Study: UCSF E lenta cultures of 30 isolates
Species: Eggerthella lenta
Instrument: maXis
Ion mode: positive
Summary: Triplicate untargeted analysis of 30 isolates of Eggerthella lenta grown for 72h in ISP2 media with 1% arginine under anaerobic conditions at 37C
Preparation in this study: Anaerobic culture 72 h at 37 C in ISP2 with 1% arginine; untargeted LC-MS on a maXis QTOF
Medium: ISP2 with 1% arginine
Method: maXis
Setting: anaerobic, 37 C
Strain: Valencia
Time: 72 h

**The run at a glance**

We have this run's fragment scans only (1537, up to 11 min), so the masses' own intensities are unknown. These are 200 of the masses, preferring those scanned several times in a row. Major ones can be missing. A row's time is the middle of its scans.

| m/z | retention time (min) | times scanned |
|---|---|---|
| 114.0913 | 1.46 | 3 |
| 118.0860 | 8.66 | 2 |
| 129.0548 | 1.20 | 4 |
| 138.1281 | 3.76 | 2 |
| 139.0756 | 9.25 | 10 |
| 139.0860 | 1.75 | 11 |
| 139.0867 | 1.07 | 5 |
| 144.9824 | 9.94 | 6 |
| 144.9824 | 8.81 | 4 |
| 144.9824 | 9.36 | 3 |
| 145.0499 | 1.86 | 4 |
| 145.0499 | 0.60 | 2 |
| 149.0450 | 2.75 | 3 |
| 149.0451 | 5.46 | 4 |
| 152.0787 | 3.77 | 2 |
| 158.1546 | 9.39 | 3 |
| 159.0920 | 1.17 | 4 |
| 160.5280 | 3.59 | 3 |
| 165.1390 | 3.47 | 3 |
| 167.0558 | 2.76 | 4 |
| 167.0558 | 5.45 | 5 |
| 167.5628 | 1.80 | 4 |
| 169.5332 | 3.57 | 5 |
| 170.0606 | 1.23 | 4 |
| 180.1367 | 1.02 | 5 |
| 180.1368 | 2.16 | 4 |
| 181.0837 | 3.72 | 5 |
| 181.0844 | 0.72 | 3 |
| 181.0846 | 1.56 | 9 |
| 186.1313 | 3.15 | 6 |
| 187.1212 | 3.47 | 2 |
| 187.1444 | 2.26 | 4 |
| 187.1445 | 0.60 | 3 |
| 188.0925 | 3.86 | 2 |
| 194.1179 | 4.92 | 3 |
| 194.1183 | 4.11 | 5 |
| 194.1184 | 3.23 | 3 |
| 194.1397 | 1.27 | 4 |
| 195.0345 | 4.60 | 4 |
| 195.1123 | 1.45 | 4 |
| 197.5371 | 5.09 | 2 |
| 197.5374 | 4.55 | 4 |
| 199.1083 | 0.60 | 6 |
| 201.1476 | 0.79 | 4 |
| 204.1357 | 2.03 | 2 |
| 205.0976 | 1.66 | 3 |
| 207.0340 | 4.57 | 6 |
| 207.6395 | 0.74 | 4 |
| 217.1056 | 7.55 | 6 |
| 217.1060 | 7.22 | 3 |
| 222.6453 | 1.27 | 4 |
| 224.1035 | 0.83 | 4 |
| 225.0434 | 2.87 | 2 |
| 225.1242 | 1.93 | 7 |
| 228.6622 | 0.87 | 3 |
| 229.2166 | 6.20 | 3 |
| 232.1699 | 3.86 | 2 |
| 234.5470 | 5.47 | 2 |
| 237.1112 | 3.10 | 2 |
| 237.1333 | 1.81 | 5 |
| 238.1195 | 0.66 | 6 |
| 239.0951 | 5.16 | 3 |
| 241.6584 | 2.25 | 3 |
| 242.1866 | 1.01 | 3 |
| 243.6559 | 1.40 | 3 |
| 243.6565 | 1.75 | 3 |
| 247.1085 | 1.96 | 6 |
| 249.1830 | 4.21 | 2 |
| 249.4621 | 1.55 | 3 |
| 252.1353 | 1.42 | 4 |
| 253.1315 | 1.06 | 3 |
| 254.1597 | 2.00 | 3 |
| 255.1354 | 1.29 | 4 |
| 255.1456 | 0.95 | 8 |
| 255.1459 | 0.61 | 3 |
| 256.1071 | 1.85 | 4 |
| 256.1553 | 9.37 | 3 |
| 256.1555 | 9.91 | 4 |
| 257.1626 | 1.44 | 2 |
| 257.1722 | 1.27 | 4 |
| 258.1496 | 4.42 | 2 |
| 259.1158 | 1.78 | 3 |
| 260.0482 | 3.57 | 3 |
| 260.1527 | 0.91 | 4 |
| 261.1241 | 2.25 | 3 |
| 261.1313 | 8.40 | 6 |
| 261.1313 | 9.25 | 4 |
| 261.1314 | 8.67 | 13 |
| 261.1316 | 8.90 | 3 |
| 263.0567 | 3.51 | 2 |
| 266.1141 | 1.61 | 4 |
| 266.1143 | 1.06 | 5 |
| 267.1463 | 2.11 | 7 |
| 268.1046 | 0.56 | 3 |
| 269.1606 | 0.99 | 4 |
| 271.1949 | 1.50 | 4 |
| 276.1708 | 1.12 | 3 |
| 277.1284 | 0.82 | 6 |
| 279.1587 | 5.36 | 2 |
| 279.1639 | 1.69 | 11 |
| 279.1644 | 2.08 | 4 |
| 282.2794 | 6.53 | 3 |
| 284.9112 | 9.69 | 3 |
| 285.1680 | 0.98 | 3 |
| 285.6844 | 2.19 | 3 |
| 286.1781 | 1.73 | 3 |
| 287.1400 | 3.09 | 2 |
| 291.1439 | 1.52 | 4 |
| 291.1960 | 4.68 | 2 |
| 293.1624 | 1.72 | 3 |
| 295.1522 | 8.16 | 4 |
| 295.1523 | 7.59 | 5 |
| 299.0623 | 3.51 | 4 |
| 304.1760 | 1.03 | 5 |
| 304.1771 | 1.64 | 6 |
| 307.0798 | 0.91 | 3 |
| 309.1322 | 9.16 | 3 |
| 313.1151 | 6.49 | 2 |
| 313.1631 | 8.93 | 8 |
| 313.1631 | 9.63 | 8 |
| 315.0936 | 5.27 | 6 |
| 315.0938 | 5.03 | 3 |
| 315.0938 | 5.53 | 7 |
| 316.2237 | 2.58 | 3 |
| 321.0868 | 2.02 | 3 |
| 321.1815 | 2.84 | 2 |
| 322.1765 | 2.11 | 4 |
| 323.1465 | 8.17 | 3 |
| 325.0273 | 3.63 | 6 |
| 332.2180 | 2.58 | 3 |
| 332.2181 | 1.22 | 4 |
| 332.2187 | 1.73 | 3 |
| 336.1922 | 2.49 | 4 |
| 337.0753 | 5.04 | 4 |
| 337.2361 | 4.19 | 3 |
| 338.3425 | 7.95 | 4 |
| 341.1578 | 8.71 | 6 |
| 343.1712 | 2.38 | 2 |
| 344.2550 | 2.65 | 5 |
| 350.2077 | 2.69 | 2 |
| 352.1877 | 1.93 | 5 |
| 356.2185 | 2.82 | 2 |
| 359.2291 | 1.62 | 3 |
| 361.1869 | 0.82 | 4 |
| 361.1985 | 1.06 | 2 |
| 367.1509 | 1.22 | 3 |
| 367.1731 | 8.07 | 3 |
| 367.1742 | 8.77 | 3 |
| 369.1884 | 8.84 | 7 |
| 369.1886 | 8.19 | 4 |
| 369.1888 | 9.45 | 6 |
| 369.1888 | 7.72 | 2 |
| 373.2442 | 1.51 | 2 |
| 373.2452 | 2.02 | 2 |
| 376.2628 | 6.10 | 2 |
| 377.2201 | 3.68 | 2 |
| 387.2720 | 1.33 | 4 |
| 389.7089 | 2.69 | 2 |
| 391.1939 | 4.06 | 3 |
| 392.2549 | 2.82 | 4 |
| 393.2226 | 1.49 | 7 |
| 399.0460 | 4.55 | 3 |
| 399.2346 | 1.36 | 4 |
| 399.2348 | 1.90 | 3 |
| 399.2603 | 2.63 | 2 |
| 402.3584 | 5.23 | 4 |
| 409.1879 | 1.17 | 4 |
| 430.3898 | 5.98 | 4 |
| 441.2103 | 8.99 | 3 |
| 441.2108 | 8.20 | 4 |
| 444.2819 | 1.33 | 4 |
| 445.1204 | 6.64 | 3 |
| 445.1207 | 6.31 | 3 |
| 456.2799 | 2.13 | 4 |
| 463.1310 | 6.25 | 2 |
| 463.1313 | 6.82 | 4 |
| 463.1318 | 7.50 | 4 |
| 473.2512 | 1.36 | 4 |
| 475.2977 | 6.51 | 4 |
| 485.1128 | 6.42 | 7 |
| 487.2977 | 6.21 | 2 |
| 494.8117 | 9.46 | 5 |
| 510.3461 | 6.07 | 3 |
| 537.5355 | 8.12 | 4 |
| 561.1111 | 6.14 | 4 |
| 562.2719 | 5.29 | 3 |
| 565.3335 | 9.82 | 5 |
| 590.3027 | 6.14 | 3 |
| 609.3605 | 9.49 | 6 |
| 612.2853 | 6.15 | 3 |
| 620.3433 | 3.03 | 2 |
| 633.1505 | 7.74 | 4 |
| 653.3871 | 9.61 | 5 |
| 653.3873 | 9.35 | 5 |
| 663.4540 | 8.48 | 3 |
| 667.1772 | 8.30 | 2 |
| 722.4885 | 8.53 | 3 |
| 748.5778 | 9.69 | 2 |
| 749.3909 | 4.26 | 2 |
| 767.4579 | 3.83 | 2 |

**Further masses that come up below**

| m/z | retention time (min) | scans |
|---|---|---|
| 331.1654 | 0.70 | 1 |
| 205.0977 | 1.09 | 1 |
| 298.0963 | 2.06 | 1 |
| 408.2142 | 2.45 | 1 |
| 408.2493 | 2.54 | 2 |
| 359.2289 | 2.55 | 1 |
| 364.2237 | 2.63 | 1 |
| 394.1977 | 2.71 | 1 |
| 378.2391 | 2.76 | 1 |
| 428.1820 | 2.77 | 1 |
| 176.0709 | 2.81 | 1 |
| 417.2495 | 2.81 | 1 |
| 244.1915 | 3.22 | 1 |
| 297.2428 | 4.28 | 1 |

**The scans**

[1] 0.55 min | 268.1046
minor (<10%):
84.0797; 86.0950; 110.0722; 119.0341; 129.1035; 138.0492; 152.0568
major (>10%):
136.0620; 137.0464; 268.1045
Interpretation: [M+H]+ of C10H13N5O4, probably Adenosine, Nc1ncnc2c1ncn2C1OC(CO)C(O)C1O.
Peak formulas, by exact mass: 119.0341 C4H7O4+; 136.0620 C5H6N5+ protonated adenine; 137.0464 C5H5N4O+; 152.0568 C5H6N5O+; 268.1045 C10H14N5O4+ precursor
Ranked candidates for C10H13N5O4 [M+H]+: Adenosine, Nc1ncnc2c1ncn2C1OC(CO)C(O)C1O, p=0.83; not listed, p=0.17

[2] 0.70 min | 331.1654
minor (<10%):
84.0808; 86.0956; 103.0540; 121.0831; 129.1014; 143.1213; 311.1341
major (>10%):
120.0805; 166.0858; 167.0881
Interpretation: Tentatively Phenylalanine, NC(Cc1ccccc1)C(=O)O (C9H11NO2, [2M+H]+). Another ion of the same compound would help confirm this.
Peak formulas, by exact mass: 84.0808 C5H10N+; 86.0956 C5H12N+; 103.0540 C8H7+; 120.0805 C8H10N+; 166.0858 C9H12NO2+

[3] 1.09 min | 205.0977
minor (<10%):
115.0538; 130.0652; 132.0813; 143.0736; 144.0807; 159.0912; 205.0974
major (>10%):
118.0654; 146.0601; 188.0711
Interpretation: C11H12N2O2, seen as [M+H]+. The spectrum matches Tryptophan, [nH]1cc(CC(N)C(=O)O)c2ccccc12 (MSI level 2). Ambiguous: O=C(O)CNCc1c[nH]c2ccccc12 fits too.
Peak formulas, by exact mass: 115.0538 C9H7+; 118.0654 C8H8N+; 130.0652 C9H8N+; 132.0813 C9H10N+; 144.0807 C10H10N+; 146.0601 C9H8NO+; 159.0912 C10H11N2+; 188.0711 C11H10NO2+; 205.0974 C11H13N2O2+ precursor

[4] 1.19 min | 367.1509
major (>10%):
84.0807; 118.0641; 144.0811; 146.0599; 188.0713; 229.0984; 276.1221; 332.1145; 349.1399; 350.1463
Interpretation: Likely 1-beta-D-Glucopyranosyl-L-tryptophan, NC(Cc1cn(C2OC(CO)C(O)C(O)C2O)c2ccccc12)C(=O)O or a close isomer (C17H22N2O7, [M+H]+).
Peak formulas, by exact mass: 84.0807 C5H10N+; 144.0811 C10H10N+; 146.0599 C9H8NO+; 188.0713 C11H10NO2+; 229.0984 C13H13N2O2+; 276.1221 C15H18NO4+; 332.1145 C17H18NO6+; 349.1399 C17H21N2O6+; 350.1463 C17H22N2O6+•
Ranked candidates for C17H22N2O7 [M+H]+: 1-beta-D-Glucopyranosyl-L-tryptophan, NC(Cc1cn(C2OC(CO)C(O)C(O)C2O)c2ccccc12)C(=O)O, p=0.18; Tryptophan 2-C-mannoside, NC(Cc1c(C2OC(CO)C(O)C(O)C2O)[nH]c2ccccc12)C(=O)O, p=0.11; not listed, p=0.71

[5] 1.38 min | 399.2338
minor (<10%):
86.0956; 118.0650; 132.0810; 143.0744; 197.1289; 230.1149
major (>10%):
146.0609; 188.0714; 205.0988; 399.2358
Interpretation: [M+H]+ of C17H30N6O5; a weak lead is Pyroglutamylisoleucylarginine, CCC(C)C(NC(=O)C1CCC(=O)N1)C(=O)NC(CCCN=C(N)N)C(=O)O or something close to it.
Peak formulas, by exact mass: 86.0956 C5H12N+; 118.0650 C8H8N+; 132.0810 C9H10N+; 146.0609 C9H8NO+; 188.0714 C11H10NO2+; 197.1289 C10H17N2O2+; 205.0988 C11H13N2O2+; 230.1149 C9H16N3O4+; 399.2358 C17H31N6O5+ precursor

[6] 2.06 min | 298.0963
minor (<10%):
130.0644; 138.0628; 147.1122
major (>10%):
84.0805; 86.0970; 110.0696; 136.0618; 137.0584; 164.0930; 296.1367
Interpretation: Tentatively 5'-methylthioadenosine, CSCC1OC(n2cnc3c(N)ncnc32)C(O)C1O (C11H15N5O3S, [M+H]+). This scan alone may not settle the call.
Peak formulas, by exact mass: 84.0805 C5H10N+; 86.0970 C5H12N+; 130.0644 C9H8N+; 136.0618 C5H6N5+; 137.0584 C6H7N3O+•; 164.0930 C7H10N5+
Ranked candidates for C11H15N5O3S [M+H]+: 5'-methylthioadenosine, CSCC1OC(n2cnc3c(N)ncnc32)C(O)C1O, p=0.52; CSC1C(O)C(CO)OC1n1cnc2c(N)ncnc21, p=0.08; not listed, p=0.40

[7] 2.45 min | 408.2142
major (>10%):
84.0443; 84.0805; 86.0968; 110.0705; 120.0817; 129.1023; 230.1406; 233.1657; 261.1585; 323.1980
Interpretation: [M+H]+ of C20H29N3O6; a weak lead is Leu-Phe-Glu, CC(C)CC(N)C(=O)NC(Cc1ccccc1)C(=O)NC(CCC(=O)O)C(=O)O or something close to it.
Peak formulas, by exact mass: 84.0443 C4H6NO+; 84.0805 C5H10N+; 86.0968 C5H12N+; 110.0705 C5H8N3+; 120.0817 C8H10N+; 129.1023 C6H13N2O+; 230.1406 C11H20NO4+; 233.1657 C14H21N2O+; 323.1980 C17H27N2O4+

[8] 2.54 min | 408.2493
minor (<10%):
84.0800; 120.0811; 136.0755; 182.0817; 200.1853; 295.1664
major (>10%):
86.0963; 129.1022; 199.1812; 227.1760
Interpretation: Likely Leu-Leu-Tyr, CC(C)CC(N)C(=O)NC(CC(C)C)C(=O)NC(Cc1ccc(O)cc1)C(=O)O or a close isomer (C21H33N3O5, [M+H]+).
Peak formulas, by exact mass: 84.0800 C5H10N+; 86.0963 C5H12N+; 120.0811 C8H10N+; 129.1022 C6H13N2O+; 136.0755 C8H10NO+; 182.0817 C9H12NO3+; 199.1812 C11H23N2O+; 227.1760 C12H23N2O2+; 295.1664 C15H23N2O4+
Ranked candidates for C21H33N3O5 [M+H]+: Leu-Leu-Tyr, CC(C)CC(N)C(=O)NC(CC(C)C)C(=O)NC(Cc1ccc(O)cc1)C(=O)O, p=0.07; Leu-Ile-Tyr, CCC(C)C(NC(=O)C(N)CC(C)C)C(=O)NC(Cc1ccc(O)cc1)C(=O)O, p=0.05; Ile-Leu-Tyr, CCC(C)C(N)C(=O)NC(CC(C)C)C(=O)NC(Cc1ccc(O)cc1)C(=O)O, p=0.03; not listed, p=0.85

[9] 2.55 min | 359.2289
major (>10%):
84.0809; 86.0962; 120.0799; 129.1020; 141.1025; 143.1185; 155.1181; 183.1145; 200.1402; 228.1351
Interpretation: [M+H]+ of C16H30N4O5; a weak lead is Leu-Asn-Ile, CCC(C)C(NC(=O)C(CC(N)=O)NC(=O)C(N)CC(C)C)C(=O)O or something close to it.
Peak formulas, by exact mass: 84.0809 C5H10N+; 86.0962 C5H12N+; 129.1020 C6H13N2O+; 141.1025 C7H13N2O+; 143.1185 C7H15N2O+; 155.1181 C8H15N2O+; 200.1402 C9H18N3O2+; 228.1351 C10H18N3O3+

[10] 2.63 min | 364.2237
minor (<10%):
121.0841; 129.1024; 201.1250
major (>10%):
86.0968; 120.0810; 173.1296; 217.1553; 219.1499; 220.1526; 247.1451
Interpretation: [M+H]+ of C19H29N3O4; a weak lead is Val-Phe-Val, CC(C)C(N)C(=O)NC(Cc1ccccc1)C(=O)NC(C(=O)O)C(C)C or something close to it. Class: Polypeptides.
Peak formulas, by exact mass: 86.0968 C5H12N+; 120.0810 C8H10N+; 129.1024 C6H13N2O+; 173.1296 C8H17N2O2+; 201.1250 C9H17N2O3+; 217.1553 C10H21N2O3+; 219.1499 C13H19N2O+; 247.1451 C14H19N2O2+

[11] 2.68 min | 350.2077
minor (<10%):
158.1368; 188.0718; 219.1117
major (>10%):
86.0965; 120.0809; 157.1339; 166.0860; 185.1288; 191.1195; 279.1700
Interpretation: [M+H]+ of C18H27N3O4; a weak lead is Ala-Leu-Phe, CC(C)CC(NC(=O)C(C)N)C(=O)NC(Cc1ccccc1)C(=O)O or something close to it.
Peak formulas, by exact mass: 86.0965 C5H12N+; 120.0809 C8H10N+; 157.1339 C8H17N2O+; 166.0860 C9H12NO2+; 185.1288 C9H17N2O2+; 188.0718 C11H10NO2+; 279.1700 C15H23N2O3+
Ranked candidates for C18H27N3O4 [M+H]+: Ala-Leu-Phe, CC(C)CC(NC(=O)C(C)N)C(=O)NC(Cc1ccccc1)C(=O)O, p=0.40; Ala-Ile-Phe, CCC(C)C(NC(=O)C(C)N)C(=O)NC(Cc1ccccc1)C(=O)O, p=0.04; Ala-Phe-Leu, CC(C)CC(NC(=O)C(Cc1ccccc1)NC(=O)C(C)N)C(=O)O, p=0.03; not listed, p=0.53

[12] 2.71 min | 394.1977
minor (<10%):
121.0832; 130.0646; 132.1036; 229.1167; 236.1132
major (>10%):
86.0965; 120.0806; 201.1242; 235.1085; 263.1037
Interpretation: [M+H]+ of C19H27N3O6; a weak lead is Leu-Phe-Asp, CC(C)CC(N)C(=O)NC(Cc1ccccc1)C(=O)NC(CC(=O)O)C(=O)O or something close to it.
Peak formulas, by exact mass: 86.0965 C5H12N+; 120.0806 C8H10N+; 130.0646 C9H8N+; 201.1242 C9H17N2O3+; 235.1085 C12H15N2O3+; 263.1037 C13H15N2O4+

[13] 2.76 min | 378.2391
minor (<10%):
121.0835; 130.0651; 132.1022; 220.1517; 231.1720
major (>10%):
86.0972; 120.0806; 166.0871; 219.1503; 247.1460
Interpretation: [M+H]+ of C20H31N3O4; a weak lead is Phe-Leu-Val, CC(C)CC(NC(=O)C(N)Cc1ccccc1)C(=O)NC(C(=O)O)C(C)C or something close to it.
Peak formulas, by exact mass: 86.0972 C5H12N+; 120.0806 C8H10N+; 130.0651 C9H8N+; 132.1022 C6H14NO2+; 166.0871 C9H12NO2+; 219.1503 C13H19N2O+; 231.1720 C11H23N2O3+; 247.1460 C14H19N2O2+

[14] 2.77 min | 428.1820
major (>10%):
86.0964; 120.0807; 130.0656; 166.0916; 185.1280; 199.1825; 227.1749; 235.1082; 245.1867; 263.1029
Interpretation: [M+H]+ of C22H25N3O6; a weak lead is Asp-Phe-Phe, NC(CC(=O)O)C(=O)NC(Cc1ccccc1)C(=O)NC(Cc1ccccc1)C(=O)O or something close to it.
Peak formulas, by exact mass: 86.0964 C5H12N+; 120.0807 C8H10N+; 130.0656 C9H8N+; 185.1280 C9H17N2O2+; 235.1082 C12H15N2O3+; 263.1029 C13H15N2O4+

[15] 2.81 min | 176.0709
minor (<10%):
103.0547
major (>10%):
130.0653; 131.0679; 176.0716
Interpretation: [M+H]+ of C10H9NO2, probably Indole-3-acetic acid, O=C(O)Cc1c[nH]c2ccccc12. Class: Indoles and derivatives.
Peak formulas, by exact mass: 130.0653 C9H8N+ indolylmethyl (quinolinium); 176.0716 C10H10NO2+ precursor
Ranked candidates for C10H9NO2 [M+H]+: Indole-3-acetic acid, O=C(O)Cc1c[nH]c2ccccc12, p=0.71; not listed, p=0.29

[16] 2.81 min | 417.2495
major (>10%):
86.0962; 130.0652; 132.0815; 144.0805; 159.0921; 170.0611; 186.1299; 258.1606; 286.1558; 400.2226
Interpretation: [M+H]+ of C22H32N4O4; a weak lead is CCC(C)C(NC(=O)C(NC(=O)C(N)Cc1c[nH]c2ccccc12)C(C)C)C(=O)O or something close to it.
Peak formulas, by exact mass: 86.0962 C5H12N+; 130.0652 C9H8N+; 132.0815 C9H10N+; 144.0805 C10H10N+; 159.0921 C10H11N2+; 170.0611 C11H8NO+; 258.1606 C15H20N3O+; 286.1558 C16H20N3O2+; 400.2226 C22H30N3O4+
Ranked candidates for C22H32N4O4 [M+H]+: CCC(C)C(NC(=O)C(NC(=O)C(N)Cc1c[nH]c2ccccc12)C(C)C)C(=O)O, p=0.37; CC(C)CC(NC(=O)C(NC(=O)C(N)Cc1c[nH]c2ccccc12)C(C)C)C(=O)O, p=0.17; not listed, p=0.46

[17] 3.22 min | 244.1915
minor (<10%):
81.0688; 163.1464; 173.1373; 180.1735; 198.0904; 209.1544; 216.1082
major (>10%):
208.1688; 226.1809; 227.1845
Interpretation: [M+H]+ of C13H25NO3; a weak lead is N-Undecanoylglycine, CCCCCCCCCCC(=O)NCC(=O)O or something close to it. This scan alone may not settle the call.
Peak formulas, by exact mass: 208.1688 C13H22NO+; 226.1809 C13H24NO2+
Ranked candidates for C13H25NO3 [M+H]+: N-Undecanoylglycine, CCCCCCCCCCC(=O)NCC(=O)O, p=0.47; not listed, p=0.53

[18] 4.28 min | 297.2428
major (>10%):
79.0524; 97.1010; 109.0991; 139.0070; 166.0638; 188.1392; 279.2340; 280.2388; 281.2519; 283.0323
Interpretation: Tentatively the lipid FA 18:2;O (C18H32O3, [M+H]+). Some main peaks are unassigned, so the spectrum may be mixed.

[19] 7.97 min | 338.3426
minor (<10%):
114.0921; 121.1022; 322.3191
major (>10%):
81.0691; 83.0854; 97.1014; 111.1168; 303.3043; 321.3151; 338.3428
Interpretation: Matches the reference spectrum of FA 22:1 amide: C22H43NO, ion [M+H]+.
Peak formulas, by exact mass: 81.0691 C6H9+; 83.0854 C6H11+; 97.1014 C7H13+; 111.1168 C8H15+; 114.0921 C6H12NO+; 121.1022 C9H13+; 303.3043 C22H39+; 321.3151 C22H41O+; 338.3428 C22H44NO+ precursor

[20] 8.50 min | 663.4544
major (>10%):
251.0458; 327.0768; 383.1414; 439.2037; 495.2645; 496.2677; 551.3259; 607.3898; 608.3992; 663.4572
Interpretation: [M+H]+ of C42H63O4P. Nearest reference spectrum Tris(2,4-di-tert-butylphenyl)phosphate, CC(C)(C)c1cc(C(C)(C)C)ccc1OP(=O)(Oc1ccc(C(C)(C)C)cc1C(C)(C)C)Oc1ccc(C(C)(C)C)cc1C(C)(C)C; the fit is partial, so an isomer is as likely.
Peak formulas, by exact mass: 327.0768 C18H16O4P+; 383.1414 C22H24O4P+; 439.2037 C26H32O4P+; 495.2645 C30H40O4P+; 607.3898 C38H56O4P+; 608.3992 C38H57O4P+•; 663.4572 C42H64O4P+ precursor

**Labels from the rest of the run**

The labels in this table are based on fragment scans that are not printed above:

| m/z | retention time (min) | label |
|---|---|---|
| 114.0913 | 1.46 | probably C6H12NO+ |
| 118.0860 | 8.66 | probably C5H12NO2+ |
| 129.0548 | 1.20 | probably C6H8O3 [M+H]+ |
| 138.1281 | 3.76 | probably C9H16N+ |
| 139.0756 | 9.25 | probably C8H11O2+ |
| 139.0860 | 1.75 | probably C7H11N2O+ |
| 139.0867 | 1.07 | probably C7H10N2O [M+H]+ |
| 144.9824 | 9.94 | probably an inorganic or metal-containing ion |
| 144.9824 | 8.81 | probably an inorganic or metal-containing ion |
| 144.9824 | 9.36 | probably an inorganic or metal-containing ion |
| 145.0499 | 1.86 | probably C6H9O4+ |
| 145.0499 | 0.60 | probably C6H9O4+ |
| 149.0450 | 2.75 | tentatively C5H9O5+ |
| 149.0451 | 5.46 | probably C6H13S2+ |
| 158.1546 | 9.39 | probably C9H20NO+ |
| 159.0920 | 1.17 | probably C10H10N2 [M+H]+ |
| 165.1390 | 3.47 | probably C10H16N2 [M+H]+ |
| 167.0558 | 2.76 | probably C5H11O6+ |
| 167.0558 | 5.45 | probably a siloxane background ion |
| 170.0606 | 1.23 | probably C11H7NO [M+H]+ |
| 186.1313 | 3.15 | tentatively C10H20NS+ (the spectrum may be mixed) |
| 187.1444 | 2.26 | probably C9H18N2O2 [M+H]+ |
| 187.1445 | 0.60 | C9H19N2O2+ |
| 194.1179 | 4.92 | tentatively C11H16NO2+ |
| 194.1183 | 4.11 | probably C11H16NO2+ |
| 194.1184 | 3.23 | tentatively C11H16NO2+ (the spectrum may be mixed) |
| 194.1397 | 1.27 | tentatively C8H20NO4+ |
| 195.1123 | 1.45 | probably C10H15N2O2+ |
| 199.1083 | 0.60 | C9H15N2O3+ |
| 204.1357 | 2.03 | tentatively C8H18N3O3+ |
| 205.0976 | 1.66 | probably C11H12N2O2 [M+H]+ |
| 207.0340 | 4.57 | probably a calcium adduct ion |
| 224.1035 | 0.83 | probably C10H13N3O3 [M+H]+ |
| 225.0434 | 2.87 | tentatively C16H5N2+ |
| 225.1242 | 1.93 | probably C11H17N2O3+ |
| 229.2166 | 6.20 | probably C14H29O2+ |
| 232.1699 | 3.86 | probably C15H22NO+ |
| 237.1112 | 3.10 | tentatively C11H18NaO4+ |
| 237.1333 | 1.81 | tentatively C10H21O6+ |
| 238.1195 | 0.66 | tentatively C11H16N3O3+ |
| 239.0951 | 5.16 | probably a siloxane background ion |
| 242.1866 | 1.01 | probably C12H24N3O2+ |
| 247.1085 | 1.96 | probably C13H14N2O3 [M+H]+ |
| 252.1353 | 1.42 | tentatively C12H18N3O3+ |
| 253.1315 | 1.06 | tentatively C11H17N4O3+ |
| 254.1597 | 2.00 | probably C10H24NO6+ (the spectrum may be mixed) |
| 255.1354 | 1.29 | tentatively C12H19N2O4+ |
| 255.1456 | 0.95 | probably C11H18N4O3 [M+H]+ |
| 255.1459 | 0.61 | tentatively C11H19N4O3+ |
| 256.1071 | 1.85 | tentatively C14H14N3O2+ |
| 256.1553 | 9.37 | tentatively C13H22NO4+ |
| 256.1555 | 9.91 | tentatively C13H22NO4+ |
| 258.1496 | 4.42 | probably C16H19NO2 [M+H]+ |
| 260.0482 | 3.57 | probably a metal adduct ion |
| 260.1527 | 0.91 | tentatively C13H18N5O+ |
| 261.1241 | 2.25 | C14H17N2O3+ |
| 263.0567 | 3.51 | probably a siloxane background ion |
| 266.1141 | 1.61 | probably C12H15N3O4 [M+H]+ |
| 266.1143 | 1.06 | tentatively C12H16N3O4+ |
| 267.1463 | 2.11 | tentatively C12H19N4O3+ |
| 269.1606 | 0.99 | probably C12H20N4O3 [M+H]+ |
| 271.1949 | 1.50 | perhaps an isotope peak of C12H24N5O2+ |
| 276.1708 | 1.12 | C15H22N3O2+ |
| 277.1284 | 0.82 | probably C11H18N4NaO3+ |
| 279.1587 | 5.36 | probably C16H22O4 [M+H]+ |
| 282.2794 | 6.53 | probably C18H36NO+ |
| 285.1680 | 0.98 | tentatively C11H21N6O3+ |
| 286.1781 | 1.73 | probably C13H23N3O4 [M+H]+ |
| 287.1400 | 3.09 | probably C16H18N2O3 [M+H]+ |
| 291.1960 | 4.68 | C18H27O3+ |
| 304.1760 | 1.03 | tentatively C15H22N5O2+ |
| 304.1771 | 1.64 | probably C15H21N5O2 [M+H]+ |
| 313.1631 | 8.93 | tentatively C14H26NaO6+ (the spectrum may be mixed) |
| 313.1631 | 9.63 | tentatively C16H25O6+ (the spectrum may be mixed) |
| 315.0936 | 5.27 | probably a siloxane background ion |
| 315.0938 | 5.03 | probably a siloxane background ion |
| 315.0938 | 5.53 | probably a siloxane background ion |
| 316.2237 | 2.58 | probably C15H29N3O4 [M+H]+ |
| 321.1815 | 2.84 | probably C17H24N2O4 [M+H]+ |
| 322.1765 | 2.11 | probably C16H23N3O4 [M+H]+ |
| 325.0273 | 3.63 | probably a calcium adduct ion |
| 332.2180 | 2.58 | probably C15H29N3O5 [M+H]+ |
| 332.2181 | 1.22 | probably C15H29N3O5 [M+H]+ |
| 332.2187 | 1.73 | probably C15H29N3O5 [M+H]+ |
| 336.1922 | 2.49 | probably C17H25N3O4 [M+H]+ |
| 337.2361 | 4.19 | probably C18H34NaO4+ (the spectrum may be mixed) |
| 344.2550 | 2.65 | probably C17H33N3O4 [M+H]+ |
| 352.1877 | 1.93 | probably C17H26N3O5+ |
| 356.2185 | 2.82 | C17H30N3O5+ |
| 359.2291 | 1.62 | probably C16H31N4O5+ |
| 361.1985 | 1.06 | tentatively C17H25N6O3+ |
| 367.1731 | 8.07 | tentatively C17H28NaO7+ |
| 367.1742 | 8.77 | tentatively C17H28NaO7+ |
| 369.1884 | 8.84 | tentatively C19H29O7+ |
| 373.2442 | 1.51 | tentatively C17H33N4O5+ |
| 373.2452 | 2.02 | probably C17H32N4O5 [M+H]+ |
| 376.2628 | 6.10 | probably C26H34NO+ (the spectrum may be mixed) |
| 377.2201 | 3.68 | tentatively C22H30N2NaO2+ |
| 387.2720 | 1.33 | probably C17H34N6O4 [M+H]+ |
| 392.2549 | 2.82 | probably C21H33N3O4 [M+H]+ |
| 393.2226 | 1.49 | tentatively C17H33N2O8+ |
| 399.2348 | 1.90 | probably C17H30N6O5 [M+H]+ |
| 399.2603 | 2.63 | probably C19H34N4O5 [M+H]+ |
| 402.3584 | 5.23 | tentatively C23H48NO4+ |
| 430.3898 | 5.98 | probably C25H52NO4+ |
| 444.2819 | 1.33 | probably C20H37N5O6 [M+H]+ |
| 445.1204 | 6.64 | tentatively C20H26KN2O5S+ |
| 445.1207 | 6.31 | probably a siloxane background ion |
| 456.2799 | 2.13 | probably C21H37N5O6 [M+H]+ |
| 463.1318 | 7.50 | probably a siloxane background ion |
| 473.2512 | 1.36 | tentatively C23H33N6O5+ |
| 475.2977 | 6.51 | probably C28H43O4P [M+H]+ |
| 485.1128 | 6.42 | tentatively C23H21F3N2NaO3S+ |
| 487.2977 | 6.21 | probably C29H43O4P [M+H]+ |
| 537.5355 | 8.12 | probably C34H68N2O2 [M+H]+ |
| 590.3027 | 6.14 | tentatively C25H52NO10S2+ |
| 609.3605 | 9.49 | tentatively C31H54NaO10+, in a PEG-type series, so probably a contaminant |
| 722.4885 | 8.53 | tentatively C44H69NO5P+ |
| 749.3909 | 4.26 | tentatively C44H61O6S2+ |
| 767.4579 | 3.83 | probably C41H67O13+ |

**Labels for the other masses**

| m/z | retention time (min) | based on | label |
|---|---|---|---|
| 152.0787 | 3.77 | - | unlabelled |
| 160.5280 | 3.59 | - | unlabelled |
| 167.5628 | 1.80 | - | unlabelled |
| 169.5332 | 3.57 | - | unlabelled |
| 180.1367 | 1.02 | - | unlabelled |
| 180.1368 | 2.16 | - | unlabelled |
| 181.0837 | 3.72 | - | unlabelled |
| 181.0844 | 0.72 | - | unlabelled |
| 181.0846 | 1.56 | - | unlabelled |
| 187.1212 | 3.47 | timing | probably [M+Na]+ of the molecule that gives 165.1390 (C10H16N2) |
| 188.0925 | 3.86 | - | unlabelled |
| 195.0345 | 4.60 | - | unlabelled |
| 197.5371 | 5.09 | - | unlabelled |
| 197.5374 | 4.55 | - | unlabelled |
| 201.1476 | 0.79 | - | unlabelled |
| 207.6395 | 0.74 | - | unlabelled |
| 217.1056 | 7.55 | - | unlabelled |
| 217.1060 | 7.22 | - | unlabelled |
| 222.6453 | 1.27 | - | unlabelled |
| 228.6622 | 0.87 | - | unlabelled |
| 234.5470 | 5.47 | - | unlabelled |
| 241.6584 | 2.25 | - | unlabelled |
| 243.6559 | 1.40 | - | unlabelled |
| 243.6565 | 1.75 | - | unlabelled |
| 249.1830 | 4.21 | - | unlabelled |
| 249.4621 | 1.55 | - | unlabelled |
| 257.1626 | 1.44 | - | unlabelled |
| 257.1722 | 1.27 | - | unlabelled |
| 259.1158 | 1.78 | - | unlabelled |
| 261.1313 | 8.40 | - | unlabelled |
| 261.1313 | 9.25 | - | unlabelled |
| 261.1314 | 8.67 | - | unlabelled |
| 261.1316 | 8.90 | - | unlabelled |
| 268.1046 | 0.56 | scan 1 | likely Adenosine, C10H13N5O4 [M+H]+ |
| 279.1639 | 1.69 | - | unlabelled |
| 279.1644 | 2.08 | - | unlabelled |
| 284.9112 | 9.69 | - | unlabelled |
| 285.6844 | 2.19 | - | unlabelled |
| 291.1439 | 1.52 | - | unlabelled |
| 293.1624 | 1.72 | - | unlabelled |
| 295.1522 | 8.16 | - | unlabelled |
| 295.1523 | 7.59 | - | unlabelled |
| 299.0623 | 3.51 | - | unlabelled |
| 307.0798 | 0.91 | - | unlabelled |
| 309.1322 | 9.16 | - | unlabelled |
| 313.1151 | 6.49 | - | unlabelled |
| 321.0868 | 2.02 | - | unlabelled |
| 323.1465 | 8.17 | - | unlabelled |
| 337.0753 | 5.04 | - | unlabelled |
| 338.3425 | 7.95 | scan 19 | putatively FA 22:1 amide, C22H43NO [M+H]+, usually a lab contaminant |
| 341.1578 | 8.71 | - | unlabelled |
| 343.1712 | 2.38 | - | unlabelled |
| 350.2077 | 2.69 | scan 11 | tentatively Ala-Leu-Phe or an isomer, C18H27N3O4 [M+H]+ |
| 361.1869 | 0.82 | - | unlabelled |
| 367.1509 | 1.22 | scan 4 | likely 1-beta-D-Glucopyranosyl-L-tryptophan or an isomer, C17H22N2O7 [M+H]+ |
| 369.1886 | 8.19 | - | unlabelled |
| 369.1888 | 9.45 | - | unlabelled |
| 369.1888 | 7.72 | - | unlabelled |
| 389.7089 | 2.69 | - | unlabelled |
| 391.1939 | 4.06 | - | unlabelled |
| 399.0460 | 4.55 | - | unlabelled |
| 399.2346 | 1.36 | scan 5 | tentatively Pyroglutamylisoleucylarginine or an isomer, C17H30N6O5 [M+H]+ |
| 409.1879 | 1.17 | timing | probably [2M+H]+ of the molecule that gives 205.0977 (putatively Tryptophan or an isomer) |
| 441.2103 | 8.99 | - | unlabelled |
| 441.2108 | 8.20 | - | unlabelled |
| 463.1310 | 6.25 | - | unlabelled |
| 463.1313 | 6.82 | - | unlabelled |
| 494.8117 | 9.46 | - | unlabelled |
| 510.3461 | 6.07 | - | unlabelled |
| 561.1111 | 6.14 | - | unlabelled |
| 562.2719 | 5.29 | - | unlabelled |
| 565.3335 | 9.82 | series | probably an ethoxylated polymer, one of a series 44.026 Da apart in neutral mass |
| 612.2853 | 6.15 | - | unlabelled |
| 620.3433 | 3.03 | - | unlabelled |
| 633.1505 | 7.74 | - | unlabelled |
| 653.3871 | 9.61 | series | probably an ethoxylated polymer, one of a series 44.026 Da apart in neutral mass |
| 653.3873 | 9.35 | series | probably an ethoxylated polymer, one of a series 44.026 Da apart in neutral mass |
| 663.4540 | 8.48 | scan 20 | tentatively Tris(2,4-di-tert-butylphenyl)phosphate or an isomer, C42H63O4P [M+H]+, usually a lab contaminant |
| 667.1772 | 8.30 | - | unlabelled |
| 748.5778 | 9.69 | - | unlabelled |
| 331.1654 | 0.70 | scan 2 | tentatively Phenylalanine, C9H11NO2 [2M+H]+ |
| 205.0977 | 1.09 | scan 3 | putatively Tryptophan or an isomer, C11H12N2O2 [M+H]+ |
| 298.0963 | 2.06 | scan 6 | tentatively 5'-methylthioadenosine, C11H15N5O3S [M+H]+ |
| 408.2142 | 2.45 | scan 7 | tentatively Leu-Phe-Glu or an isomer, C20H29N3O6 [M+H]+ |
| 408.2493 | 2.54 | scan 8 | likely Leu-Leu-Tyr or an isomer, C21H33N3O5 [M+H]+ |
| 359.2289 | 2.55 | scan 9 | tentatively Leu-Asn-Ile or an isomer, C16H30N4O5 [M+H]+ |
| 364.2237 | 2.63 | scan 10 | tentatively Val-Phe-Val or an isomer, C19H29N3O4 [M+H]+ |
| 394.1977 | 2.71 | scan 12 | tentatively Leu-Phe-Asp or an isomer, C19H27N3O6 [M+H]+ |
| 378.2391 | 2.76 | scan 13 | tentatively Phe-Leu-Val or an isomer, C20H31N3O4 [M+H]+ |
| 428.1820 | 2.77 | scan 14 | tentatively Asp-Phe-Phe or an isomer, C22H25N3O6 [M+H]+ |
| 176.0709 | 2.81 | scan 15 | likely Indole-3-acetic acid, C10H9NO2 [M+H]+ |
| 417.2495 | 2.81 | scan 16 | tentatively CCC(C)C(NC(=O)C(NC(=O)C(N)Cc1c[nH]c2ccccc12)C(C)C)C(=O)O or an isomer, C22H32N4O4 [M+H]+ |
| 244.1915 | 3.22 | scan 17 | tentatively N-Undecanoylglycine or an isomer, C13H25NO3 [M+H]+ |
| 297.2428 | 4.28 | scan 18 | tentatively FA 18:2;O, C18H32O3 [M+H]+ (the spectrum may be mixed) |

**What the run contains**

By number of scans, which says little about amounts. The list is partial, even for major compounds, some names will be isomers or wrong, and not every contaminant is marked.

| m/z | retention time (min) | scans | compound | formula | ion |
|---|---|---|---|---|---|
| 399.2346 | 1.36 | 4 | tentatively Pyroglutamylisoleucylarginine or an isomer | C17H30N6O5 | [M+H]+ |
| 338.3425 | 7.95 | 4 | putatively FA 22:1 amide, usually a lab contaminant | C22H43NO | [M+H]+ |
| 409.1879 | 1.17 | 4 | putatively Tryptophan or an isomer | C11H12N2O2 | probably [2M+H]+ |
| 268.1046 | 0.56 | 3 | likely Adenosine | C10H13N5O4 | [M+H]+ |
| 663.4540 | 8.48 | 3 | tentatively Tris(2,4-di-tert-butylphenyl)phosphate or an isomer, usually a lab contaminant | C42H63O4P | [M+H]+ |
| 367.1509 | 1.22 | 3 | likely 1-beta-D-Glucopyranosyl-L-tryptophan or an isomer | C17H22N2O7 | [M+H]+ |
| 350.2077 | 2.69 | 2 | tentatively Ala-Leu-Phe or an isomer | C18H27N3O4 | [M+H]+ |
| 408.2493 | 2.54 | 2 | likely Leu-Leu-Tyr or an isomer | C21H33N3O5 | [M+H]+ |
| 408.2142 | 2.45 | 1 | tentatively Leu-Phe-Glu or an isomer | C20H29N3O6 | [M+H]+ |
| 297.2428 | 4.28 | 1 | tentatively FA 18:2;O (the spectrum may be mixed) | C18H32O3 | [M+H]+ |
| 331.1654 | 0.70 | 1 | tentatively Phenylalanine | C9H11NO2 | [2M+H]+ |
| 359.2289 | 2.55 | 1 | tentatively Leu-Asn-Ile or an isomer | C16H30N4O5 | [M+H]+ |
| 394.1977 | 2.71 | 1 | tentatively Leu-Phe-Asp or an isomer | C19H27N3O6 | [M+H]+ |
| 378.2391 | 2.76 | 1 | tentatively Phe-Leu-Val or an isomer | C20H31N3O4 | [M+H]+ |
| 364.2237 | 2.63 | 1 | tentatively Val-Phe-Val or an isomer | C19H29N3O4 | [M+H]+ |
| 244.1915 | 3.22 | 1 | tentatively N-Undecanoylglycine or an isomer | C13H25NO3 | [M+H]+ |
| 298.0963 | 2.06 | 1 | tentatively 5'-methylthioadenosine | C11H15N5O3S | [M+H]+ |
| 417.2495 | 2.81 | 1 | tentatively CCC(C)C(NC(=O)C(NC(=O)C(N)Cc1c[nH]c2ccccc12)C(C)C)C(=O)O or an isomer | C22H32N4O4 | [M+H]+ |
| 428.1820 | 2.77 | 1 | tentatively Asp-Phe-Phe or an isomer | C22H25N3O6 | [M+H]+ |
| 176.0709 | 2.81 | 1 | likely Indole-3-acetic acid | C10H9NO2 | [M+H]+ |